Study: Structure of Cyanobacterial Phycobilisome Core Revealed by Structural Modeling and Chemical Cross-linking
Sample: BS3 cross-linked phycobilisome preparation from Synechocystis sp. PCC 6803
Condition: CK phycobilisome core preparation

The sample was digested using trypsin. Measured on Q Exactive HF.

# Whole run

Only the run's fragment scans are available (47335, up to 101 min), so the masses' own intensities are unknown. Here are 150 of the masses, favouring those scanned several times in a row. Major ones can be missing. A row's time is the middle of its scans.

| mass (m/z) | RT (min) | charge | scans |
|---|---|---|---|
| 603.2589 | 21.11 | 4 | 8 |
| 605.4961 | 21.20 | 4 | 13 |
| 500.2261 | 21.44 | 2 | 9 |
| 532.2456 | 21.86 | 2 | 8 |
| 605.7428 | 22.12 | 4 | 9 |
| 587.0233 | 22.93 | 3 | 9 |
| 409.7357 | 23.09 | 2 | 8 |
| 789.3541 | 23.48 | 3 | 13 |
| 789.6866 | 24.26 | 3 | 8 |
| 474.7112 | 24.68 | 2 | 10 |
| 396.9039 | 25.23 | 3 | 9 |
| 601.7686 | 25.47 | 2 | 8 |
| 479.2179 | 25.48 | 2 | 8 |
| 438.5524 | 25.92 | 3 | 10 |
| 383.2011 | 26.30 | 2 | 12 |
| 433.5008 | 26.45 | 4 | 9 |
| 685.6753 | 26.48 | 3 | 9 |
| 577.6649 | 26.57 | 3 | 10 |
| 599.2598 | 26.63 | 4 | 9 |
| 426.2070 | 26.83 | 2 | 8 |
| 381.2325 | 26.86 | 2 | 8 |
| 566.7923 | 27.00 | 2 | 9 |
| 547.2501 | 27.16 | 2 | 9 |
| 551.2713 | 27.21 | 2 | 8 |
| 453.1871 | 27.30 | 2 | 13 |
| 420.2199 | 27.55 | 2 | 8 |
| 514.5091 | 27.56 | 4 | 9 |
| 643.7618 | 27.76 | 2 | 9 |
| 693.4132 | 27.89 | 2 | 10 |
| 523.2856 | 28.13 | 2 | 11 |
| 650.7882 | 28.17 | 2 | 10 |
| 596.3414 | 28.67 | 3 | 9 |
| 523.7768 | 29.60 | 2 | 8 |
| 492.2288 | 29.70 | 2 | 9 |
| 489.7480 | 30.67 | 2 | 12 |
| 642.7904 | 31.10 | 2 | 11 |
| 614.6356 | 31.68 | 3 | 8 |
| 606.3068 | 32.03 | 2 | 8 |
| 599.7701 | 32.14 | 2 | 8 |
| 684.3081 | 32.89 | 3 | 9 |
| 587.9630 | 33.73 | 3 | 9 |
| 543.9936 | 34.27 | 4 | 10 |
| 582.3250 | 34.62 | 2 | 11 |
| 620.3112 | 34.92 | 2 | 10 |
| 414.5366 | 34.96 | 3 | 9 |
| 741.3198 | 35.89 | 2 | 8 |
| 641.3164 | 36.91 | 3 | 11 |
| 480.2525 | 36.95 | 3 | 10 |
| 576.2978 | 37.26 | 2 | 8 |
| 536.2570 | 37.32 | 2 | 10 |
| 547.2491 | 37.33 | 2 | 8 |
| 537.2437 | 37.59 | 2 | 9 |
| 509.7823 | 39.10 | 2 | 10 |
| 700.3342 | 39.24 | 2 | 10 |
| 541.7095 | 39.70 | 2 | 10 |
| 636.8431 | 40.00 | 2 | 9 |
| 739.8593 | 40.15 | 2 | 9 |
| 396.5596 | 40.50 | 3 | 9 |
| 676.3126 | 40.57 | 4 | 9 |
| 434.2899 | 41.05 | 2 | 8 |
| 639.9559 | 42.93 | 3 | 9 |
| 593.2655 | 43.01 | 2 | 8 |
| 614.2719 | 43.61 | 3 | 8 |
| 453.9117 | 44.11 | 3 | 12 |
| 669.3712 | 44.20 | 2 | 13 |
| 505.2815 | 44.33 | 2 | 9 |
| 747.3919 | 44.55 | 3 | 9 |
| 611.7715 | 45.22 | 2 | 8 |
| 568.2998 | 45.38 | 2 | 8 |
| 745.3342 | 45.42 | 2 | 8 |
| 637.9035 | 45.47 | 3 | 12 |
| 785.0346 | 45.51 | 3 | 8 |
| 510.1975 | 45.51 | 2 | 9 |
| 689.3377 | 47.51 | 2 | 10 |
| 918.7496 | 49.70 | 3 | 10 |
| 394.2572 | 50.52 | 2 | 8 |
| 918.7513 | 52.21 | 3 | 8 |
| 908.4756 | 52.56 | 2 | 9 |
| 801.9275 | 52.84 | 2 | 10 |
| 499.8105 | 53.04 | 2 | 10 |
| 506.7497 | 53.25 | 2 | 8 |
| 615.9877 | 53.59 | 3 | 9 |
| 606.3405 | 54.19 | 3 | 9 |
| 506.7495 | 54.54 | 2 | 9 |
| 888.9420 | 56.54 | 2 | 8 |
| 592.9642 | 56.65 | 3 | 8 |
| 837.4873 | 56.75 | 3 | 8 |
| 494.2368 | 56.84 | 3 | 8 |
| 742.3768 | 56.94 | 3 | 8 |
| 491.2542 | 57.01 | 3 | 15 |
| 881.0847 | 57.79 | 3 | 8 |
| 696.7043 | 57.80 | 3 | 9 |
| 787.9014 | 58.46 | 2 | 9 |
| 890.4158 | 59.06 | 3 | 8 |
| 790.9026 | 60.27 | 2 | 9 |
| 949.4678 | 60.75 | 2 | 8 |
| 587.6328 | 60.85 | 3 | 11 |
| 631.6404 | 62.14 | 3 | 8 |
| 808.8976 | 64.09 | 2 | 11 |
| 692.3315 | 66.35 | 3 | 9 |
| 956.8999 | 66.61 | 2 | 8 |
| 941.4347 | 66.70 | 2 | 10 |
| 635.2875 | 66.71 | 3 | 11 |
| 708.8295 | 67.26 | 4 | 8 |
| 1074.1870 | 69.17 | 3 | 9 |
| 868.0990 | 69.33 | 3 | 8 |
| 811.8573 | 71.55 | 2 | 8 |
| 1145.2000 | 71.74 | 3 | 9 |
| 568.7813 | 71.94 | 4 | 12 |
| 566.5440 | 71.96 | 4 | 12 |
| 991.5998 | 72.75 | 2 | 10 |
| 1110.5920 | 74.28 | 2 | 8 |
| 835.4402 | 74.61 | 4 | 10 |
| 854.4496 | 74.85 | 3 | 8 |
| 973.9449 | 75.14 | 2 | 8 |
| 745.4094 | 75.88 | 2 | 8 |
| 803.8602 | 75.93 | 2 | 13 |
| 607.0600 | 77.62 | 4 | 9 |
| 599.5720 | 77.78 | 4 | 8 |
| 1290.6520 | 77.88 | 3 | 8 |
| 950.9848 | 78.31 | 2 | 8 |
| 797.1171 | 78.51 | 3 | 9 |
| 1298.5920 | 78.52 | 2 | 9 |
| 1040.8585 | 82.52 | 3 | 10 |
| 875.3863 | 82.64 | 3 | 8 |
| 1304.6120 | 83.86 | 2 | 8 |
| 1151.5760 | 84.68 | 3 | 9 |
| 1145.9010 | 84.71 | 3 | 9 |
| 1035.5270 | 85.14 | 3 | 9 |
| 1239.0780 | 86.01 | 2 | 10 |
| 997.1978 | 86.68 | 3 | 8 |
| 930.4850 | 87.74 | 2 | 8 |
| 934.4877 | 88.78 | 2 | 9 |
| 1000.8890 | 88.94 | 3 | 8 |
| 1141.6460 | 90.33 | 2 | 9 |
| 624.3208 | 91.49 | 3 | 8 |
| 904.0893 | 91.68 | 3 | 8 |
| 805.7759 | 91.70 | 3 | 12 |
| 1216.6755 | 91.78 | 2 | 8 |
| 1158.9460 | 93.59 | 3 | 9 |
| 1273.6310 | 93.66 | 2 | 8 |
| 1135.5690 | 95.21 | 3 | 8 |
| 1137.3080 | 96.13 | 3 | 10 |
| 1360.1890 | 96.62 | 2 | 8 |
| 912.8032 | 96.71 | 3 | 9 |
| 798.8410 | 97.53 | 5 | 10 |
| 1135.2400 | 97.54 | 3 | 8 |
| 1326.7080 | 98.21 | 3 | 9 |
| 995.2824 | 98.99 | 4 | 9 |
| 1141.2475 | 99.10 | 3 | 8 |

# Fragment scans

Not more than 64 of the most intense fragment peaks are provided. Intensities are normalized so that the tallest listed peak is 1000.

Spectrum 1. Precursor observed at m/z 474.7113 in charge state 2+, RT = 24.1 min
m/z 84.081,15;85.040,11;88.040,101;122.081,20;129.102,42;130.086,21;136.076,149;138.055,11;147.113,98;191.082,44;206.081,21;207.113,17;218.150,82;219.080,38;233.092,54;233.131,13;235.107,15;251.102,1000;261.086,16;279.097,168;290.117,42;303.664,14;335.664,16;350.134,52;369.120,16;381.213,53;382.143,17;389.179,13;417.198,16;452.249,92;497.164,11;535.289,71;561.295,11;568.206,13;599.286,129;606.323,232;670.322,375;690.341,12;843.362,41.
ID: DYAM(ox)AYAK (very high)
Protein: Ketol-acid reductoisomerase (NADP(+)) (ilvC, P29107)
Ions assigned: {"immonium K-NH3": 84.081, "a1": 88.040, "y1-H2O": 129.102, "y1-NH3": 130.086, "immonium Y": 136.076, "y1": 147.113, "int(YA-CO)": 207.113, "y2": 218.150, "int(AM(ox))": 219.080, "int(YA)": 235.107, "a2": 251.102, "b2-H2O": 261.086, "b2": 279.097, "int(AM(ox)A)": 290.117, "y6-CH4SO 2+": 303.664, "y6 2+": 335.664, "b3": 350.134, "y3": 381.213, "int(YAM(ox))": 382.143, "y7 2+": 417.198, "y4": 452.249, "y5-CH4SO": 535.289, "b5": 568.206, "y5": 599.286, "y6-CH4SO": 606.323, "y6": 670.322}

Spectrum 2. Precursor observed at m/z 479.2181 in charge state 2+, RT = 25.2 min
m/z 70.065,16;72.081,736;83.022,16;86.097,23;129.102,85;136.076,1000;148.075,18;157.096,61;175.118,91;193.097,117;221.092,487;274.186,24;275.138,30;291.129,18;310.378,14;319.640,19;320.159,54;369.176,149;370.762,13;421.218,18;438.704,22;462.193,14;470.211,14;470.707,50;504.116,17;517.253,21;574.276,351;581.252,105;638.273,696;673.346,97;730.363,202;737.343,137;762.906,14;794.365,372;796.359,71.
ID: YGVGC(cam)M(ox)VR (very high)
Protein: Sll1762 protein (sll1762, P73643)
Ions assigned: {"immonium V": 72.081, "int(GV-CO)": 129.102, "immonium Y": 136.076, "int(GV)": 157.096, "y1": 175.118, "a2": 193.097, "b2": 221.092, "y2": 274.186, "y4 2+": 291.129, "y5 2+": 319.640, "b3": 320.159, "y6 2+": 369.176, "y3": 421.218, "prec-H2O 2+": 470.211, "prec-NH3 2+": 470.707, "y4-CH4SO": 517.253, "y5-CH4SO": 574.276, "y4": 581.252, "y5": 638.273, "y6-CH4SO": 673.346, "y7-CH4SO": 730.363, "y6": 737.343, "y7": 794.365}

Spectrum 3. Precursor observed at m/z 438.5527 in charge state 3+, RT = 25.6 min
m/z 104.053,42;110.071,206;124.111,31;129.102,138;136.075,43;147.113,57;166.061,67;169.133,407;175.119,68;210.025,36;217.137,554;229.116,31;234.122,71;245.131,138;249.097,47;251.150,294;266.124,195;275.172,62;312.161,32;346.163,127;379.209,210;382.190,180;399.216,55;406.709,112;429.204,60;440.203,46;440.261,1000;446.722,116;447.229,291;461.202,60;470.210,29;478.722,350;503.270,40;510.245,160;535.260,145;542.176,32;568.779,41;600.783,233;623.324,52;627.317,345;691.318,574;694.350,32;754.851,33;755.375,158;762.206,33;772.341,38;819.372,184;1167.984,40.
ID: IMIHQPM(ox)GGTGR (very high)
Protein: Probable ATP-dependent Clp protease proteolytic subunit 3 (clpP3, P74467)
Ions assigned: {"immonium M": 104.053, "immonium H": 110.071, "y1": 175.119, "a2": 217.137, "b2": 245.131, "int(IH)": 251.150, "int(HQ)": 266.124, "y7 2+": 346.163, "int(IHQ)": 379.209, "int(MIH)": 382.190, "y9-CH4SO 2+": 446.722, "y5": 447.229, "y9-NH3 2+": 470.210, "y9 2+": 478.722, "int(MIHQ)": 510.245, "y10 2+": 535.260, "y11-CH4SO 2+": 568.779, "y11 2+": 600.783, "b5": 623.324, "y7-CH4SO": 627.317, "y7": 691.318, "y8-CH4SO": 755.375, "y8": 819.372}

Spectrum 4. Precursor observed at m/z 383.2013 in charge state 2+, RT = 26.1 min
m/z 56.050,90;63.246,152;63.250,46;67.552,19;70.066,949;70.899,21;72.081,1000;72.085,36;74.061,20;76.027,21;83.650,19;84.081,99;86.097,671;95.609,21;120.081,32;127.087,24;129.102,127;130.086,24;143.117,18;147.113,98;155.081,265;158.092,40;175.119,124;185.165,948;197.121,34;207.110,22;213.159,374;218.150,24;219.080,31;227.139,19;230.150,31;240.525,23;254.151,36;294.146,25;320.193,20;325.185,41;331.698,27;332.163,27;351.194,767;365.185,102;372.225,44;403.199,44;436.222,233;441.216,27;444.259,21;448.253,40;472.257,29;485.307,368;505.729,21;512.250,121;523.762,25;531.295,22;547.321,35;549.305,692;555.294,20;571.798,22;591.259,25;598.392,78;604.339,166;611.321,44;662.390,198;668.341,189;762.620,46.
ID: PGVAFM(ox)K (high)
Protein: Sll1306 protein (sll1306, P73597)
Ions assigned: {"immonium P": 70.066, "immonium V": 72.081, "immonium K-NH3": 84.081, "immonium F": 120.081, "a2": 127.087, "y1-H2O": 129.102, "y1-NH3": 130.086, "y1": 147.113, "b2": 155.081, "y2-CH4SO": 230.150, "b3": 254.151, "y2": 294.146, "b4": 325.185, "y3": 441.216, "a5": 444.259, "y4-CH4SO": 448.253, "b5": 472.257, "y4": 512.250, "y5-CH4SO": 547.321, "b6-CH4SO": 555.294, "y5": 611.321, "y6": 668.341}

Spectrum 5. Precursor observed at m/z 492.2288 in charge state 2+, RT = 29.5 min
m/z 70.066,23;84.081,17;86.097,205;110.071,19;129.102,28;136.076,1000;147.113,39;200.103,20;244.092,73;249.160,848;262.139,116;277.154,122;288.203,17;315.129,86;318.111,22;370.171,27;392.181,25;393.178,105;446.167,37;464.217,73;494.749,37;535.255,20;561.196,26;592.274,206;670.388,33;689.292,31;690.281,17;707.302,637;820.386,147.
ID: YLDGAAMDK (very high)
Protein: Allophycocyanin beta chain (apcB, Q01952)
Ions assigned: {"immonium K-NH3": 84.081, "immonium L/I": 86.097, "y1-H2O": 129.102, "immonium Y": 136.076, "y1": 147.113, "int(GAA)": 200.103, "int(DGA)": 244.092, "a2": 249.160, "y2": 262.139, "b2": 277.154, "int(DGAA)": 315.129, "int(AMD)": 318.111, "b3": 392.181, "y3": 393.178, "y4": 464.217, "y5": 535.255, "y6": 592.274, "y7-H2O": 689.292, "y7-NH3": 690.281, "y7": 707.302, "y8": 820.386}

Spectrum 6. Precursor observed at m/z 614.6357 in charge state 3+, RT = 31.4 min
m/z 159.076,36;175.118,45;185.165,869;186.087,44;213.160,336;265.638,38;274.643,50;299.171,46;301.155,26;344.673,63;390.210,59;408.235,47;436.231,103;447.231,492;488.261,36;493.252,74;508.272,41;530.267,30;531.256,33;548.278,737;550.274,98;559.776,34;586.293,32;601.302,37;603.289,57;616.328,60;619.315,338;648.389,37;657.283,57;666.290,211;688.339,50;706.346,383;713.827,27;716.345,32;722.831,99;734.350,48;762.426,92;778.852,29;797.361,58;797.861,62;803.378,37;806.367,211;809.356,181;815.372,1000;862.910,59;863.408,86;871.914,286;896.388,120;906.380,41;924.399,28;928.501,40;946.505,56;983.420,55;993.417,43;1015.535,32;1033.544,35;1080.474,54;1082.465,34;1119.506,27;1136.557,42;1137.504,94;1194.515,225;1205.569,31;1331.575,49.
ID: VLGQLHGGPSSCSATGTNR (very high)
Protein: Protease 1 (P15636, Achromobacter lyticus), a common contaminant
Ions assigned: {"int(SA)": 159.076, "y1": 175.118, "a2": 185.165, "int(GQ)": 186.087, "b2": 213.160, "y5-H2O 2+": 265.638, "y5 2+": 274.643, "int(LGQ)": 299.171, "y6-H2O 2+": 301.155, "y7-H2O 2+": 344.673, "y3": 390.210, "int(GQLH)": 436.231, "y4": 447.231, "b11-H2O 2+": 508.272, "y5-H2O": 530.267, "y5-NH3": 531.256, "y5": 548.278, "b12-H2O 2+": 559.776, "y6-H2O": 601.302, "b13-H2O 2+": 603.289, "y6": 619.315, "y14-H2O 2+": 657.283, "y14 2+": 666.290, "y7-H2O": 688.339, "y7": 706.346, "y15-H2O 2+": 713.827, "y15 2+": 722.831, "b8": 762.426, "y17-H2O 2+": 806.367, "y8": 809.356, "y17 2+": 815.372, "y18-H2O 2+": 862.910, "y18-NH3 2+": 863.408, "y18 2+": 871.914, "y9": 896.388, "b10-H2O": 928.501, "b10": 946.505, "y10": 983.420, "b11-H2O": 1015.535, "b11": 1033.544, "y11": 1080.474, "b12": 1136.557, "y12": 1137.504, "y13": 1194.515, "b13-H2O": 1205.569, "y14": 1331.575}

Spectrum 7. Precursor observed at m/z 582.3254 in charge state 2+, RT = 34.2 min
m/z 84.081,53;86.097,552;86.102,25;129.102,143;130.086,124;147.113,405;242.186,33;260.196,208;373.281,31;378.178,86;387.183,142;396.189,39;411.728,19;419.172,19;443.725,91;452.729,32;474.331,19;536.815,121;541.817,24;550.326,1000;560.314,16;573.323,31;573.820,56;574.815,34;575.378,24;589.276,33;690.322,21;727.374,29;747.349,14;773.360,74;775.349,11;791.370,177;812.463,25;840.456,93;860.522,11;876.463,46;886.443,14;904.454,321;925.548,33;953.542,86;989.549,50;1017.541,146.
ID: M(ox)RDAVTTLIK (very high)
Protein: Allophycocyanin subunit beta-18 (apcF, P74551)
Ions assigned: {"immonium K-NH3": 84.081, "immonium L/I": 86.097, "y1-H2O": 129.102, "y1-NH3": 130.086, "y1": 147.113, "y2-H2O": 242.186, "y2": 260.196, "y3": 373.281, "b7-H2O 2+": 387.183, "b7 2+": 396.189, "b3": 419.172, "b8-H2O 2+": 443.725, "b8 2+": 452.729, "y4": 474.331, "prec-CH4SO 2+": 550.326, "prec-H2O 2+": 573.323, "prec-NH3 2+": 573.820, "y5": 575.378, "b5": 589.276, "b6": 690.322, "b7-CH4SO": 727.374, "b7-H2O": 773.360, "b7": 791.370, "b8-CH4SO": 840.456, "a8": 876.463, "b8-H2O": 886.443, "b8": 904.454, "b9-CH4SO": 953.542, "a9": 989.549, "b9": 1017.541}

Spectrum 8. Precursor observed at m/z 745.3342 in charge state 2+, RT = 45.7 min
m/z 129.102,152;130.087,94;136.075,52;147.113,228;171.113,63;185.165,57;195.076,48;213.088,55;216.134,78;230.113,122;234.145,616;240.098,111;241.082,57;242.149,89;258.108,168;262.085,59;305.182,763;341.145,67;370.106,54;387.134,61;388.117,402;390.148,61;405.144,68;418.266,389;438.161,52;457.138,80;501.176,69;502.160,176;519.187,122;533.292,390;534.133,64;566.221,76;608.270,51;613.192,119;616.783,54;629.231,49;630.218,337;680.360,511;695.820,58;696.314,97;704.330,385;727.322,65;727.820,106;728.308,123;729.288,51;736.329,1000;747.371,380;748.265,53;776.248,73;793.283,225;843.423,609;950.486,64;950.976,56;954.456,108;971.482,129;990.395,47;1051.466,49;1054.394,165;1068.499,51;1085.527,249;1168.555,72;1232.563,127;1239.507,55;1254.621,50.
ID: QEM(ox)NQYFDIASK (very high)
Protein: Phycobiliprotein ApcE (apcE, Q55544)
Ions assigned: {"y1-H2O": 129.102, "y1-NH3": 130.087, "immonium Y": 136.075, "y1": 147.113, "y2-H2O": 216.134, "a2": 230.113, "y2": 234.145, "b2-H2O": 240.098, "b2-NH3": 241.082, "b2": 258.108, "int(M(ox)N)": 262.085, "y3": 305.182, "b3-CH4SO": 341.145, "b3-H2O": 387.134, "b3-NH3": 388.117, "b3": 405.144, "y4": 418.266, "b4-H2O": 501.176, "b4-NH3": 502.160, "b4": 519.187, "y5": 533.292, "y10-NH3 2+": 608.270, "y10 2+": 616.783, "b5-H2O": 629.231, "b5-NH3": 630.218, "y6": 680.360, "prec-H2O 2+": 736.329, "b6-NH3": 793.283, "y7": 843.423, "y8-NH3": 954.456, "y8": 971.482, "b8-H2O": 1054.394, "y9-NH3": 1068.499, "y9": 1085.527, "y10-CH4SO": 1168.555, "y10": 1232.563, "b10-NH3": 1239.507}

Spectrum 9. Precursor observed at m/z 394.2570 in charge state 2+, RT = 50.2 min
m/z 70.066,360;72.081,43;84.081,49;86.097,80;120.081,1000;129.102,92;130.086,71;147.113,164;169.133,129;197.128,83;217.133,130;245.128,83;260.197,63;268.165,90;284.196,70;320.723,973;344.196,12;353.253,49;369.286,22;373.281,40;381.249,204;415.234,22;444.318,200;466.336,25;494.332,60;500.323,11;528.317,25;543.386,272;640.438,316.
ID: FPVALIK (very high)
Protein: Ribulose bisphosphate carboxylase large chain (cbbL, P54205)
Ions assigned: {"immonium P": 70.066, "immonium V": 72.081, "immonium K-NH3": 84.081, "immonium L/I": 86.097, "immonium F": 120.081, "y1-H2O": 129.102, "y1-NH3": 130.086, "y1": 147.113, "int(PV-CO)": 169.133, "int(PV)": 197.128, "a2": 217.133, "b2": 245.128, "y2": 260.197, "int(PVA)": 268.165, "int(VAL)": 284.196, "y6 2+": 320.723, "b3": 344.196, "y3": 373.281, "int(PVAL)": 381.249, "b4": 415.234, "y4": 444.318, "int(PVALI)": 494.332, "a5": 500.323, "b5": 528.317, "y5": 543.386, "y6": 640.438}

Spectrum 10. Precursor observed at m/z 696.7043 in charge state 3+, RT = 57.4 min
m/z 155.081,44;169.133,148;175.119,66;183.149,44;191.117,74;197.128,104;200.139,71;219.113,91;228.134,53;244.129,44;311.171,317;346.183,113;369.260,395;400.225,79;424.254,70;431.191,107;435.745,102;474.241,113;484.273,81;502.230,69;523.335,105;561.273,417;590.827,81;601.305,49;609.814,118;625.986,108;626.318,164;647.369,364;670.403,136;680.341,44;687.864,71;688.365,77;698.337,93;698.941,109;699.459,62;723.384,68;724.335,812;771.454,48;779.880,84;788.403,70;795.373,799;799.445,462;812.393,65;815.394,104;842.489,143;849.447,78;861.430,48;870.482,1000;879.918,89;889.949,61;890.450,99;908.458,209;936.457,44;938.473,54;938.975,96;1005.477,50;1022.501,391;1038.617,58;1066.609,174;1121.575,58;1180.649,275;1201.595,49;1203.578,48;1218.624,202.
ID: RLVPGFEAPVNLAYSQGNR (very high)
Protein: Glutamine synthetase (glnA, P77961)
Ions assigned: {"int(PG)": 155.081, "int(VP-CO)": 169.133, "y1": 175.119, "int(VP)": 197.128, "int(NL-CO)": 200.139, "int(NL)": 228.134, "int(PVN)": 311.171, "y3": 346.183, "b3": 369.260, "b7 2+": 400.225, "int(PVNL)": 424.254, "int(PGFE)": 431.191, "b8 2+": 435.745, "y4": 474.241, "b9 2+": 484.273, "int(PGFEA)": 502.230, "b5": 523.335, "y5": 561.273, "b11 2+": 590.827, "y11-NH3 2+": 601.305, "y11 2+": 609.814, "b12 2+": 647.369, "b6": 670.403, "y6": 724.335, "a7": 771.454, "y7": 795.373, "b7": 799.445, "a8": 842.489, "b8": 870.482, "y8-H2O": 890.450, "y8": 908.458, "y9-NH3": 1005.477, "y9": 1022.501, "b10": 1066.609, "y10": 1121.575, "b11": 1180.649, "y11-NH3": 1201.595, "y11": 1218.624}

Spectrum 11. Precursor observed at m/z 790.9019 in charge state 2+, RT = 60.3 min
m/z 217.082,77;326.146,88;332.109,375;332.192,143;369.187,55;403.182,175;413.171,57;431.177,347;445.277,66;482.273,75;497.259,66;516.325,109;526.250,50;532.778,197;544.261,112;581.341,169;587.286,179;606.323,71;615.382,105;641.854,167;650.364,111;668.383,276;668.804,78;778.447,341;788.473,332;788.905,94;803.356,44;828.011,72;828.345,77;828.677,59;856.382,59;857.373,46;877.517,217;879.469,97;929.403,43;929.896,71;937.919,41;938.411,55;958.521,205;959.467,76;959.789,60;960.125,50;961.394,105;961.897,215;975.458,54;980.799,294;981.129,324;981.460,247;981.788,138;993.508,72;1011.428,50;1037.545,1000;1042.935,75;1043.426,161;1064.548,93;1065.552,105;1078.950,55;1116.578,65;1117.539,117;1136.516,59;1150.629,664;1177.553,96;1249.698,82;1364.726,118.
ID: SEDVIC(cam)VYVAIGQK (very high)
Protein: ATP synthase subunit alpha (atpA, P27179)
Ions assigned: {"b2": 217.082, "b3": 332.109, "y3": 332.192, "a4": 403.182, "b4-H2O": 413.171, "b4": 431.177, "y4": 445.277, "b5-H2O": 526.250, "b5": 544.261, "y6": 615.382, "y7": 778.447, "b7": 803.356, "y8": 877.517, "y9": 1037.545, "y10": 1150.629, "y11": 1249.698, "y12": 1364.726}

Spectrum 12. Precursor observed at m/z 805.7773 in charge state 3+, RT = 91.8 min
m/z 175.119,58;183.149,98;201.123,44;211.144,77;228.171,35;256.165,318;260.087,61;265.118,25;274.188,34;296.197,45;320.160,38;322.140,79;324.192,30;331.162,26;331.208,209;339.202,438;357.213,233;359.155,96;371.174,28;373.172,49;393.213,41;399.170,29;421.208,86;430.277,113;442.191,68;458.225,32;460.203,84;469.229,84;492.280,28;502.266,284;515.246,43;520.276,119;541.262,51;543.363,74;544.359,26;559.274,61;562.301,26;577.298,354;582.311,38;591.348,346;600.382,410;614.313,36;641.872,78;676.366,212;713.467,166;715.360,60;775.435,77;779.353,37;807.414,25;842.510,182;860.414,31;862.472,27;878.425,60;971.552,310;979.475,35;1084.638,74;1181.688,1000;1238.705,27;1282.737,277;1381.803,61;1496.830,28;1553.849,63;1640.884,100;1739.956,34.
ID: (carb)-LVTYGVVSGDVTPIEEIGLVGVR (high)
Protein: Allophycocyanin alpha chain (apcA, Q01951)
Ions assigned: {"y1": 175.119, "int(PI-CO)": 183.149, "int(VT)": 201.123, "int(PI)": 211.144, "a2": 228.171, "b2": 256.165, "int(SGD)": 260.087, "int(TY)": 265.118, "y2": 274.188, "int(YGV)": 320.160, "int(TYG)": 322.140, "y3": 331.208, "b3-H2O": 339.202, "b3": 357.213, "int(VSGD)": 359.155, "int(GDVT)": 373.172, "int(VTYG)": 421.208, "y4": 430.277, "int(PIEE)": 469.229, "a4": 492.280, "b4-H2O": 502.266, "b4": 520.276, "y5": 543.363, "b5": 577.298, "int(PIEEI)": 582.311, "y11 2+": 591.348, "y6": 600.382, "y12 2+": 641.872, "b6": 676.366, "y7": 713.467, "b7": 775.435, "y8": 842.510, "b8": 862.472, "y9": 971.552, "y10": 1084.638, "y11": 1181.688, "y12": 1282.737, "y13": 1381.803, "y14": 1496.830, "y15": 1553.849, "y16": 1640.884, "y17": 1739.956}

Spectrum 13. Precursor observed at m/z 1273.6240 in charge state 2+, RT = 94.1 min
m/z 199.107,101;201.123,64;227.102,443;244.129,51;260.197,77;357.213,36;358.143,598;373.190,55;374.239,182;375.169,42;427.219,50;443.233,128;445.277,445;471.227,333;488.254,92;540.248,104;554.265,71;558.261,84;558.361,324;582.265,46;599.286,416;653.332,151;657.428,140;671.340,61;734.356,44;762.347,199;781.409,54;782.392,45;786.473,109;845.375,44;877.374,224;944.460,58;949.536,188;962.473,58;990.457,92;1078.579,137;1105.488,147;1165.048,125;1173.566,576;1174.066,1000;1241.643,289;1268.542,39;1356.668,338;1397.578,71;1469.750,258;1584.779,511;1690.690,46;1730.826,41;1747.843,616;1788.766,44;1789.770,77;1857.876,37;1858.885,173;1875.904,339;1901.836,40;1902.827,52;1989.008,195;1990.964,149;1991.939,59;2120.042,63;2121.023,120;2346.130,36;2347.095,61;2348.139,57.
ID: TVPEMLQYDLDYEYEVIANLK (very high)
Protein: Bacterial ferritin (bfrA, P24602)
Ions assigned: {"int(PE-CO)": 199.107, "b2": 201.123, "int(PE)": 227.102, "y2": 260.197, "y3-NH3": 357.213, "int(PEM)": 358.143, "int(MLQ)": 373.190, "y3": 374.239, "b4": 427.219, "y4": 445.277, "int(PEML)": 471.227, "b5-H2O": 540.248, "b5": 558.261, "y5": 558.361, "int(PEMLQ)": 599.286, "b6-H2O": 653.332, "y6": 657.428, "b6": 671.340, "int(PEMLQY)": 762.347, "y7": 786.473, "b8-H2O": 944.460, "y8": 949.536, "b8": 962.473, "y9": 1078.579, "y19-NH3 2+": 1165.048, "y19 2+": 1173.566, "y19 2+ isotope": 1174.066, "y10": 1241.643, "y11": 1356.668, "y12": 1469.750, "y13": 1584.779, "y14-NH3": 1730.826, "y14": 1747.843, "y15-H2O": 1857.876, "y15-NH3": 1858.885, "y15": 1875.904, "y17": 2120.042, "y19": 2346.130}

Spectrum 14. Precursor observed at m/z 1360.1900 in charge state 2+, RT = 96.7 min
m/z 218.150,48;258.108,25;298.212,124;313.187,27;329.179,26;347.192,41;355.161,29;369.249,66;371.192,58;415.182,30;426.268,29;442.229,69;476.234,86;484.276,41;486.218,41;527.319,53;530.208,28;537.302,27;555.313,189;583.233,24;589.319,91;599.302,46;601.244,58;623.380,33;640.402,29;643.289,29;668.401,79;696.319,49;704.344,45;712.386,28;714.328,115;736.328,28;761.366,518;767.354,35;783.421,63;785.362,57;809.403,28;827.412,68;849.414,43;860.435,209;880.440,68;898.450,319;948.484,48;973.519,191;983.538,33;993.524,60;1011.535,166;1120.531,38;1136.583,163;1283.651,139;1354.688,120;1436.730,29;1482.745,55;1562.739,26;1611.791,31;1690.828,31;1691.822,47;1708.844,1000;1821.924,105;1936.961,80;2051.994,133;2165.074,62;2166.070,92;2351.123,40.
ID: AILAGELDDLPEQAFYLVGDIEEAK (very high)
Protein: ATP synthase subunit beta (atpD, P26527)
Ions assigned: {"y2": 218.150, "int(EQ)": 258.108, "b3": 298.212, "y3-H2O": 329.179, "y3": 347.192, "int(PEQ)": 355.161, "b4": 369.249, "int(LAGE)": 371.192, "int(GELD)": 415.182, "b5": 426.268, "y4": 476.234, "a6": 527.319, "b6-H2O": 537.302, "b6": 555.313, "y5": 589.319, "a7": 640.402, "b7": 668.401, "y6": 704.344, "int(PEQAFY)": 736.328, "y7": 761.366, "b8": 783.421, "y8": 860.435, "b9-H2O": 880.440, "b9": 898.450, "y9": 973.519, "a10": 983.538, "b10-H2O": 993.524, "b10": 1011.535, "y10": 1136.583, "y11": 1283.651, "y12": 1354.688, "b14": 1436.730, "y13": 1482.745, "y14": 1611.791, "y15-H2O": 1690.828, "y15-NH3": 1691.822, "y15": 1708.844, "y16": 1821.924, "y17": 1936.961, "y18": 2051.994, "y19": 2165.074, "y19 isotope": 2166.070, "y21": 2351.123}

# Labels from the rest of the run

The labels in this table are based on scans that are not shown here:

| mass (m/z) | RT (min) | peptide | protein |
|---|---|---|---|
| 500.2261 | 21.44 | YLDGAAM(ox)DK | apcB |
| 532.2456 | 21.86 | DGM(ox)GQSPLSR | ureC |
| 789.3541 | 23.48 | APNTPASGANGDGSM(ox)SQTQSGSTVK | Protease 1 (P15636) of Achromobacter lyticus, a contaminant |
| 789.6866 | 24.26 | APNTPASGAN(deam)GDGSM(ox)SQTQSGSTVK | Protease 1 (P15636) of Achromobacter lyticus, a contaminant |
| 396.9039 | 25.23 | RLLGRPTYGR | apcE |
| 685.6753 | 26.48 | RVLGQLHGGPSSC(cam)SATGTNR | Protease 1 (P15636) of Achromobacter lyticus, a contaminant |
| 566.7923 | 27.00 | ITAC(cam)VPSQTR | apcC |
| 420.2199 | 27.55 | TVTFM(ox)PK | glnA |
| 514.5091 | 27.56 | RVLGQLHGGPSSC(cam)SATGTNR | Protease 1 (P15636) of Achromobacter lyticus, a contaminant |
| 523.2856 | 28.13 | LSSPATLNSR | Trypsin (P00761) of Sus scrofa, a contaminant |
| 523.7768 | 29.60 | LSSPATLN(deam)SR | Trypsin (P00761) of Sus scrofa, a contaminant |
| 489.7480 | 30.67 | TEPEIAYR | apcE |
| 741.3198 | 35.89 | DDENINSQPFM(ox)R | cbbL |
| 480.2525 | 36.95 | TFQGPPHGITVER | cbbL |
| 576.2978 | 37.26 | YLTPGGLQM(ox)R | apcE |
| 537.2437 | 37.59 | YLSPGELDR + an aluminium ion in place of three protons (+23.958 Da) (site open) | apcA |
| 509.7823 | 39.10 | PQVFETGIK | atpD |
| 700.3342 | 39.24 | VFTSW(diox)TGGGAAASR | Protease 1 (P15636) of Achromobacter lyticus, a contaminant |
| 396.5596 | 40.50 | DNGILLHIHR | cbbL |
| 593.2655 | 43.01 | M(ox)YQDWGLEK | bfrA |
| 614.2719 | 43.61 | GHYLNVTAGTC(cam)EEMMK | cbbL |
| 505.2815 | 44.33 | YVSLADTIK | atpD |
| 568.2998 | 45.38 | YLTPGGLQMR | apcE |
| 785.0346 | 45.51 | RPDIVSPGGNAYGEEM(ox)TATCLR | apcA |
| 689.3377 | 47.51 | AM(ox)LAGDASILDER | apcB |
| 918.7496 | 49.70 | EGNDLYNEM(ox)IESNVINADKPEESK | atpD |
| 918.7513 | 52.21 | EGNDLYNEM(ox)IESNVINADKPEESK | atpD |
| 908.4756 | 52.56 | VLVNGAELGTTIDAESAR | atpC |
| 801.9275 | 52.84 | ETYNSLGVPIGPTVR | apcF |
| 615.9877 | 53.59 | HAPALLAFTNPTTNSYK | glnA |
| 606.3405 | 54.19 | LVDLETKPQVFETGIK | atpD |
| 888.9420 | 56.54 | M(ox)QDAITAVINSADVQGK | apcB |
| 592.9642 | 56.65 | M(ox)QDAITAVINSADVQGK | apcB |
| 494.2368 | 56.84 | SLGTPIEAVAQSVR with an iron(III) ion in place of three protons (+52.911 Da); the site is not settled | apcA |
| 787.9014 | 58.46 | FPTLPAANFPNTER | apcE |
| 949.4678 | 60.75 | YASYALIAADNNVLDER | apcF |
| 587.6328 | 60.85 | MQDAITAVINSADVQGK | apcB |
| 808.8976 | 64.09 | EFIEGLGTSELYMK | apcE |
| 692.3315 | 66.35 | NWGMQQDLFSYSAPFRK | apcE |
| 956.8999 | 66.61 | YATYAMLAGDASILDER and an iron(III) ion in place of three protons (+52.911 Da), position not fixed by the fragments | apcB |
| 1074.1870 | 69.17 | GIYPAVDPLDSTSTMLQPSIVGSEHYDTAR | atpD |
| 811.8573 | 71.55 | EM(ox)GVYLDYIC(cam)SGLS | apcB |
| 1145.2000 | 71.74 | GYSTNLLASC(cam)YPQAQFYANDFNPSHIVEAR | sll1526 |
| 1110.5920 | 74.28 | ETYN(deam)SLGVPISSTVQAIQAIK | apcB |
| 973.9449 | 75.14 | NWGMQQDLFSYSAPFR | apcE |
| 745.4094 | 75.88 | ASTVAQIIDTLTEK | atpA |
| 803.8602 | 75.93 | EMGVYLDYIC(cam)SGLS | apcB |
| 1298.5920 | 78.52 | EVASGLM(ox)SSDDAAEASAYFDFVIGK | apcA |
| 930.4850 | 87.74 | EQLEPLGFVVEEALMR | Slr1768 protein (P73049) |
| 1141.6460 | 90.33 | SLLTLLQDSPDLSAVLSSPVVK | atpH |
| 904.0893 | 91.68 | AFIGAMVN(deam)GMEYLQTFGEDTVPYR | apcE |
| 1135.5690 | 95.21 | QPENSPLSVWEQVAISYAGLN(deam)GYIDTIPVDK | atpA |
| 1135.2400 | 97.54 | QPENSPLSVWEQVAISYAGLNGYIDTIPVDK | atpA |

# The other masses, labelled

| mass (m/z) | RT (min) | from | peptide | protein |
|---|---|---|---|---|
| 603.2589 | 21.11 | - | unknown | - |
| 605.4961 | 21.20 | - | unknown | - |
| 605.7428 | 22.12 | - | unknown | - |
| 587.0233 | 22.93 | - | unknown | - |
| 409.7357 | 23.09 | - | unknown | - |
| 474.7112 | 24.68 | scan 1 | DYAM(ox)AYAK | ilvC |
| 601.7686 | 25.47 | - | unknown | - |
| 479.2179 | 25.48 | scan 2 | YGVGC(cam)M(ox)VR | Sll1762 protein (P73643) |
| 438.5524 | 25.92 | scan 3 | IMIHQPM(ox)GGTGR | clpP3 |
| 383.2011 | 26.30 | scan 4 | PGVAFM(ox)K | Sll1306 protein (P73597) |
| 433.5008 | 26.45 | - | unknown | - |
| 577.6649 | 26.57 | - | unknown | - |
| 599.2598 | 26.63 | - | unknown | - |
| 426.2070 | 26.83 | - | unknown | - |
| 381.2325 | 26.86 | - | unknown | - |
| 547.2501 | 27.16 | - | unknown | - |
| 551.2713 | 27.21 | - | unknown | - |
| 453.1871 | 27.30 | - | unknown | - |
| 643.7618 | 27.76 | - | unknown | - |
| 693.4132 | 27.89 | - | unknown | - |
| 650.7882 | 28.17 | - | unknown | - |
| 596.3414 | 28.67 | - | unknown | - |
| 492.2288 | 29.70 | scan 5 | YLDGAAMDK | apcB |
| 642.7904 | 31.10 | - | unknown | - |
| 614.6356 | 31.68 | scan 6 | VLGQLHGGPSSCSATGTNR | Protease 1 (P15636) of Achromobacter lyticus, a contaminant |
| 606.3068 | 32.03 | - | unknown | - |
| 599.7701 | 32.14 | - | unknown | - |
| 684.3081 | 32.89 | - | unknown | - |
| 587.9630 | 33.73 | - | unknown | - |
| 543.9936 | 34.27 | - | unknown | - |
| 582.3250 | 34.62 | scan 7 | M(ox)RDAVTTLIK | apcF |
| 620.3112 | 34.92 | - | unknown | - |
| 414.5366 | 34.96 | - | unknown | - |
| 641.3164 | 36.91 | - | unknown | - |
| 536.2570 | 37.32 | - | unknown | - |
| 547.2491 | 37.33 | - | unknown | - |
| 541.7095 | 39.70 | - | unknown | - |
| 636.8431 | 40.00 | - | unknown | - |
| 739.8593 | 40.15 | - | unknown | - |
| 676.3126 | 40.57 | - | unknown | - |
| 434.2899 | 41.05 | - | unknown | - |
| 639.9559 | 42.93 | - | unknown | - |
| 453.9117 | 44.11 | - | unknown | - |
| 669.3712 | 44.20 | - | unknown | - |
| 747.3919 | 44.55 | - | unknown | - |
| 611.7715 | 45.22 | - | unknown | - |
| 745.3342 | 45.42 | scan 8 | QEM(ox)NQYFDIASK | apcE |
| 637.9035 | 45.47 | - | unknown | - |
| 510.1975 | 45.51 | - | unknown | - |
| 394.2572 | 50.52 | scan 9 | FPVALIK | cbbL |
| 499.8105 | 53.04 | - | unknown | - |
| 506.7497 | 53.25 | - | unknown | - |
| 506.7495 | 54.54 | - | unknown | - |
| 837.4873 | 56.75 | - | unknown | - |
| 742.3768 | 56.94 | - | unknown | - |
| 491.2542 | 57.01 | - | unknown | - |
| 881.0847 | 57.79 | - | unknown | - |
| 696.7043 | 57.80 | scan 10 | RLVPGFEAPVNLAYSQGNR | glnA |
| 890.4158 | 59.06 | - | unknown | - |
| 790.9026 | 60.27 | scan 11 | SEDVIC(cam)VYVAIGQK | atpA |
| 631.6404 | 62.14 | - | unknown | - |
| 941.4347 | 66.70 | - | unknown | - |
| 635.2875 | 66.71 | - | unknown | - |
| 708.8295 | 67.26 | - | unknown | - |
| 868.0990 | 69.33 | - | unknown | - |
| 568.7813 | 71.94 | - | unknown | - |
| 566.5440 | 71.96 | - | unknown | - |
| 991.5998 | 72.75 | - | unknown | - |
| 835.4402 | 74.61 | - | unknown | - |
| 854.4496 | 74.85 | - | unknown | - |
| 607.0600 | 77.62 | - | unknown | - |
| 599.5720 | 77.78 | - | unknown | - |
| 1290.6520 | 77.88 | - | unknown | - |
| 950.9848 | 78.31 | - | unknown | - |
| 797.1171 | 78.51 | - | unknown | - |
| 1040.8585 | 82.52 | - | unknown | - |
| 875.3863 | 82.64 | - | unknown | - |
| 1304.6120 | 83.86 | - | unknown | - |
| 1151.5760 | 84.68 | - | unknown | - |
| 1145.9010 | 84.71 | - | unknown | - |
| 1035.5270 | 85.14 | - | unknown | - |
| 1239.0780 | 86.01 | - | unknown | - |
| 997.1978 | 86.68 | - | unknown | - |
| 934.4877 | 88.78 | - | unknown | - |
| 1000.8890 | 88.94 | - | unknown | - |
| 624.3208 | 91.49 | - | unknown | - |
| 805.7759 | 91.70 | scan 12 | (carb)-LVTYGVVSGDVTPIEEIGLVGVR | apcA |
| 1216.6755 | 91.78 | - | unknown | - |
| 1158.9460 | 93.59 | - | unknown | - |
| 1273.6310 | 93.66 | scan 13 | TVPEMLQYDLDYEYEVIANLK | bfrA |
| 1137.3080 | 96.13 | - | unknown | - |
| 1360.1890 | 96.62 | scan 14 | AILAGELDDLPEQAFYLVGDIEEAK | atpD |
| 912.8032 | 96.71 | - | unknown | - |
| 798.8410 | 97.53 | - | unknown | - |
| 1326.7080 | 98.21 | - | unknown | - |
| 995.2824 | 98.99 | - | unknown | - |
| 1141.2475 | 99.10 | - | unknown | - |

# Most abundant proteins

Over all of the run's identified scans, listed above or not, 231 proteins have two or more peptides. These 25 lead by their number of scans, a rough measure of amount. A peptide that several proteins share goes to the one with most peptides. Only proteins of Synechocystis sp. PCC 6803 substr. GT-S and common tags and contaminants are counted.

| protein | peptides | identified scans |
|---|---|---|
| Allophycocyanin beta chain (apcB, Q01952) | 43 | 1478 |
| Allophycocyanin alpha chain (apcA, Q01951) | 39 | 1429 |
| ATP synthase subunit beta (atpD, P26527) | 125 | 1326 |
| Phycobiliprotein ApcE (apcE, Q55544) | 96 | 873 |
| ATP synthase subunit alpha (atpA, P27179) | 104 | 747 |
| Ribulose bisphosphate carboxylase large chain (cbbL, P54205) | 28 | 433 |
| Protease 1 (P15636, Achromobacter lyticus), a common contaminant | 24 | 405 |
| Allophycocyanin subunit beta-18 (apcF, P74551) | 24 | 241 |
| Glutamine synthetase (glnA, P77961) | 44 | 240 |
| ATP synthase gamma chain (atpG, P17253) | 39 | 223 |
| Chaperonin GroEL 1 (groEL1, Q05972) | 32 | 144 |
| Uncharacterized protein sll1526 (sll1526, P74360) | 26 | 137 |
| Polyribonucleotide nucleotidyltransferase (pnp, P72659) | 32 | 132 |
| Trypsin (P00761, Sus scrofa), a common contaminant | 14 | 132 |
| ATP synthase epsilon chain (atpC, P26533) | 23 | 98 |
| Bacterial ferritin (bfrA, P24602) | 10 | 98 |
| Keratin, type II cytoskeletal 1 (KRT1, P04264, Homo sapiens), a common contaminant | 24 | 88 |
| ATP synthase subunit delta (atpH, P27180) | 13 | 88 |
| Keratin, type I cytoskeletal 9 (KRT9, P35527, Homo sapiens), a common contaminant | 22 | 86 |
| Keratin, type I cytoskeletal 10 (KRT10, P13645, Homo sapiens), a common contaminant | 22 | 81 |
| Ferredoxin-dependent glutamate synthase 2 (gltS, P55038) | 38 | 76 |
| Chaperone protein DnaK2 (dnaK2, P22358) | 23 | 75 |
| Glucose-1-phosphate adenylyltransferase (glgC, P52415) | 25 | 74 |
| Sll1306 protein (sll1306, P73597) | 19 | 74 |
| Allophycocyanin subunit alpha-B (apcD, P72870) | 11 | 68 |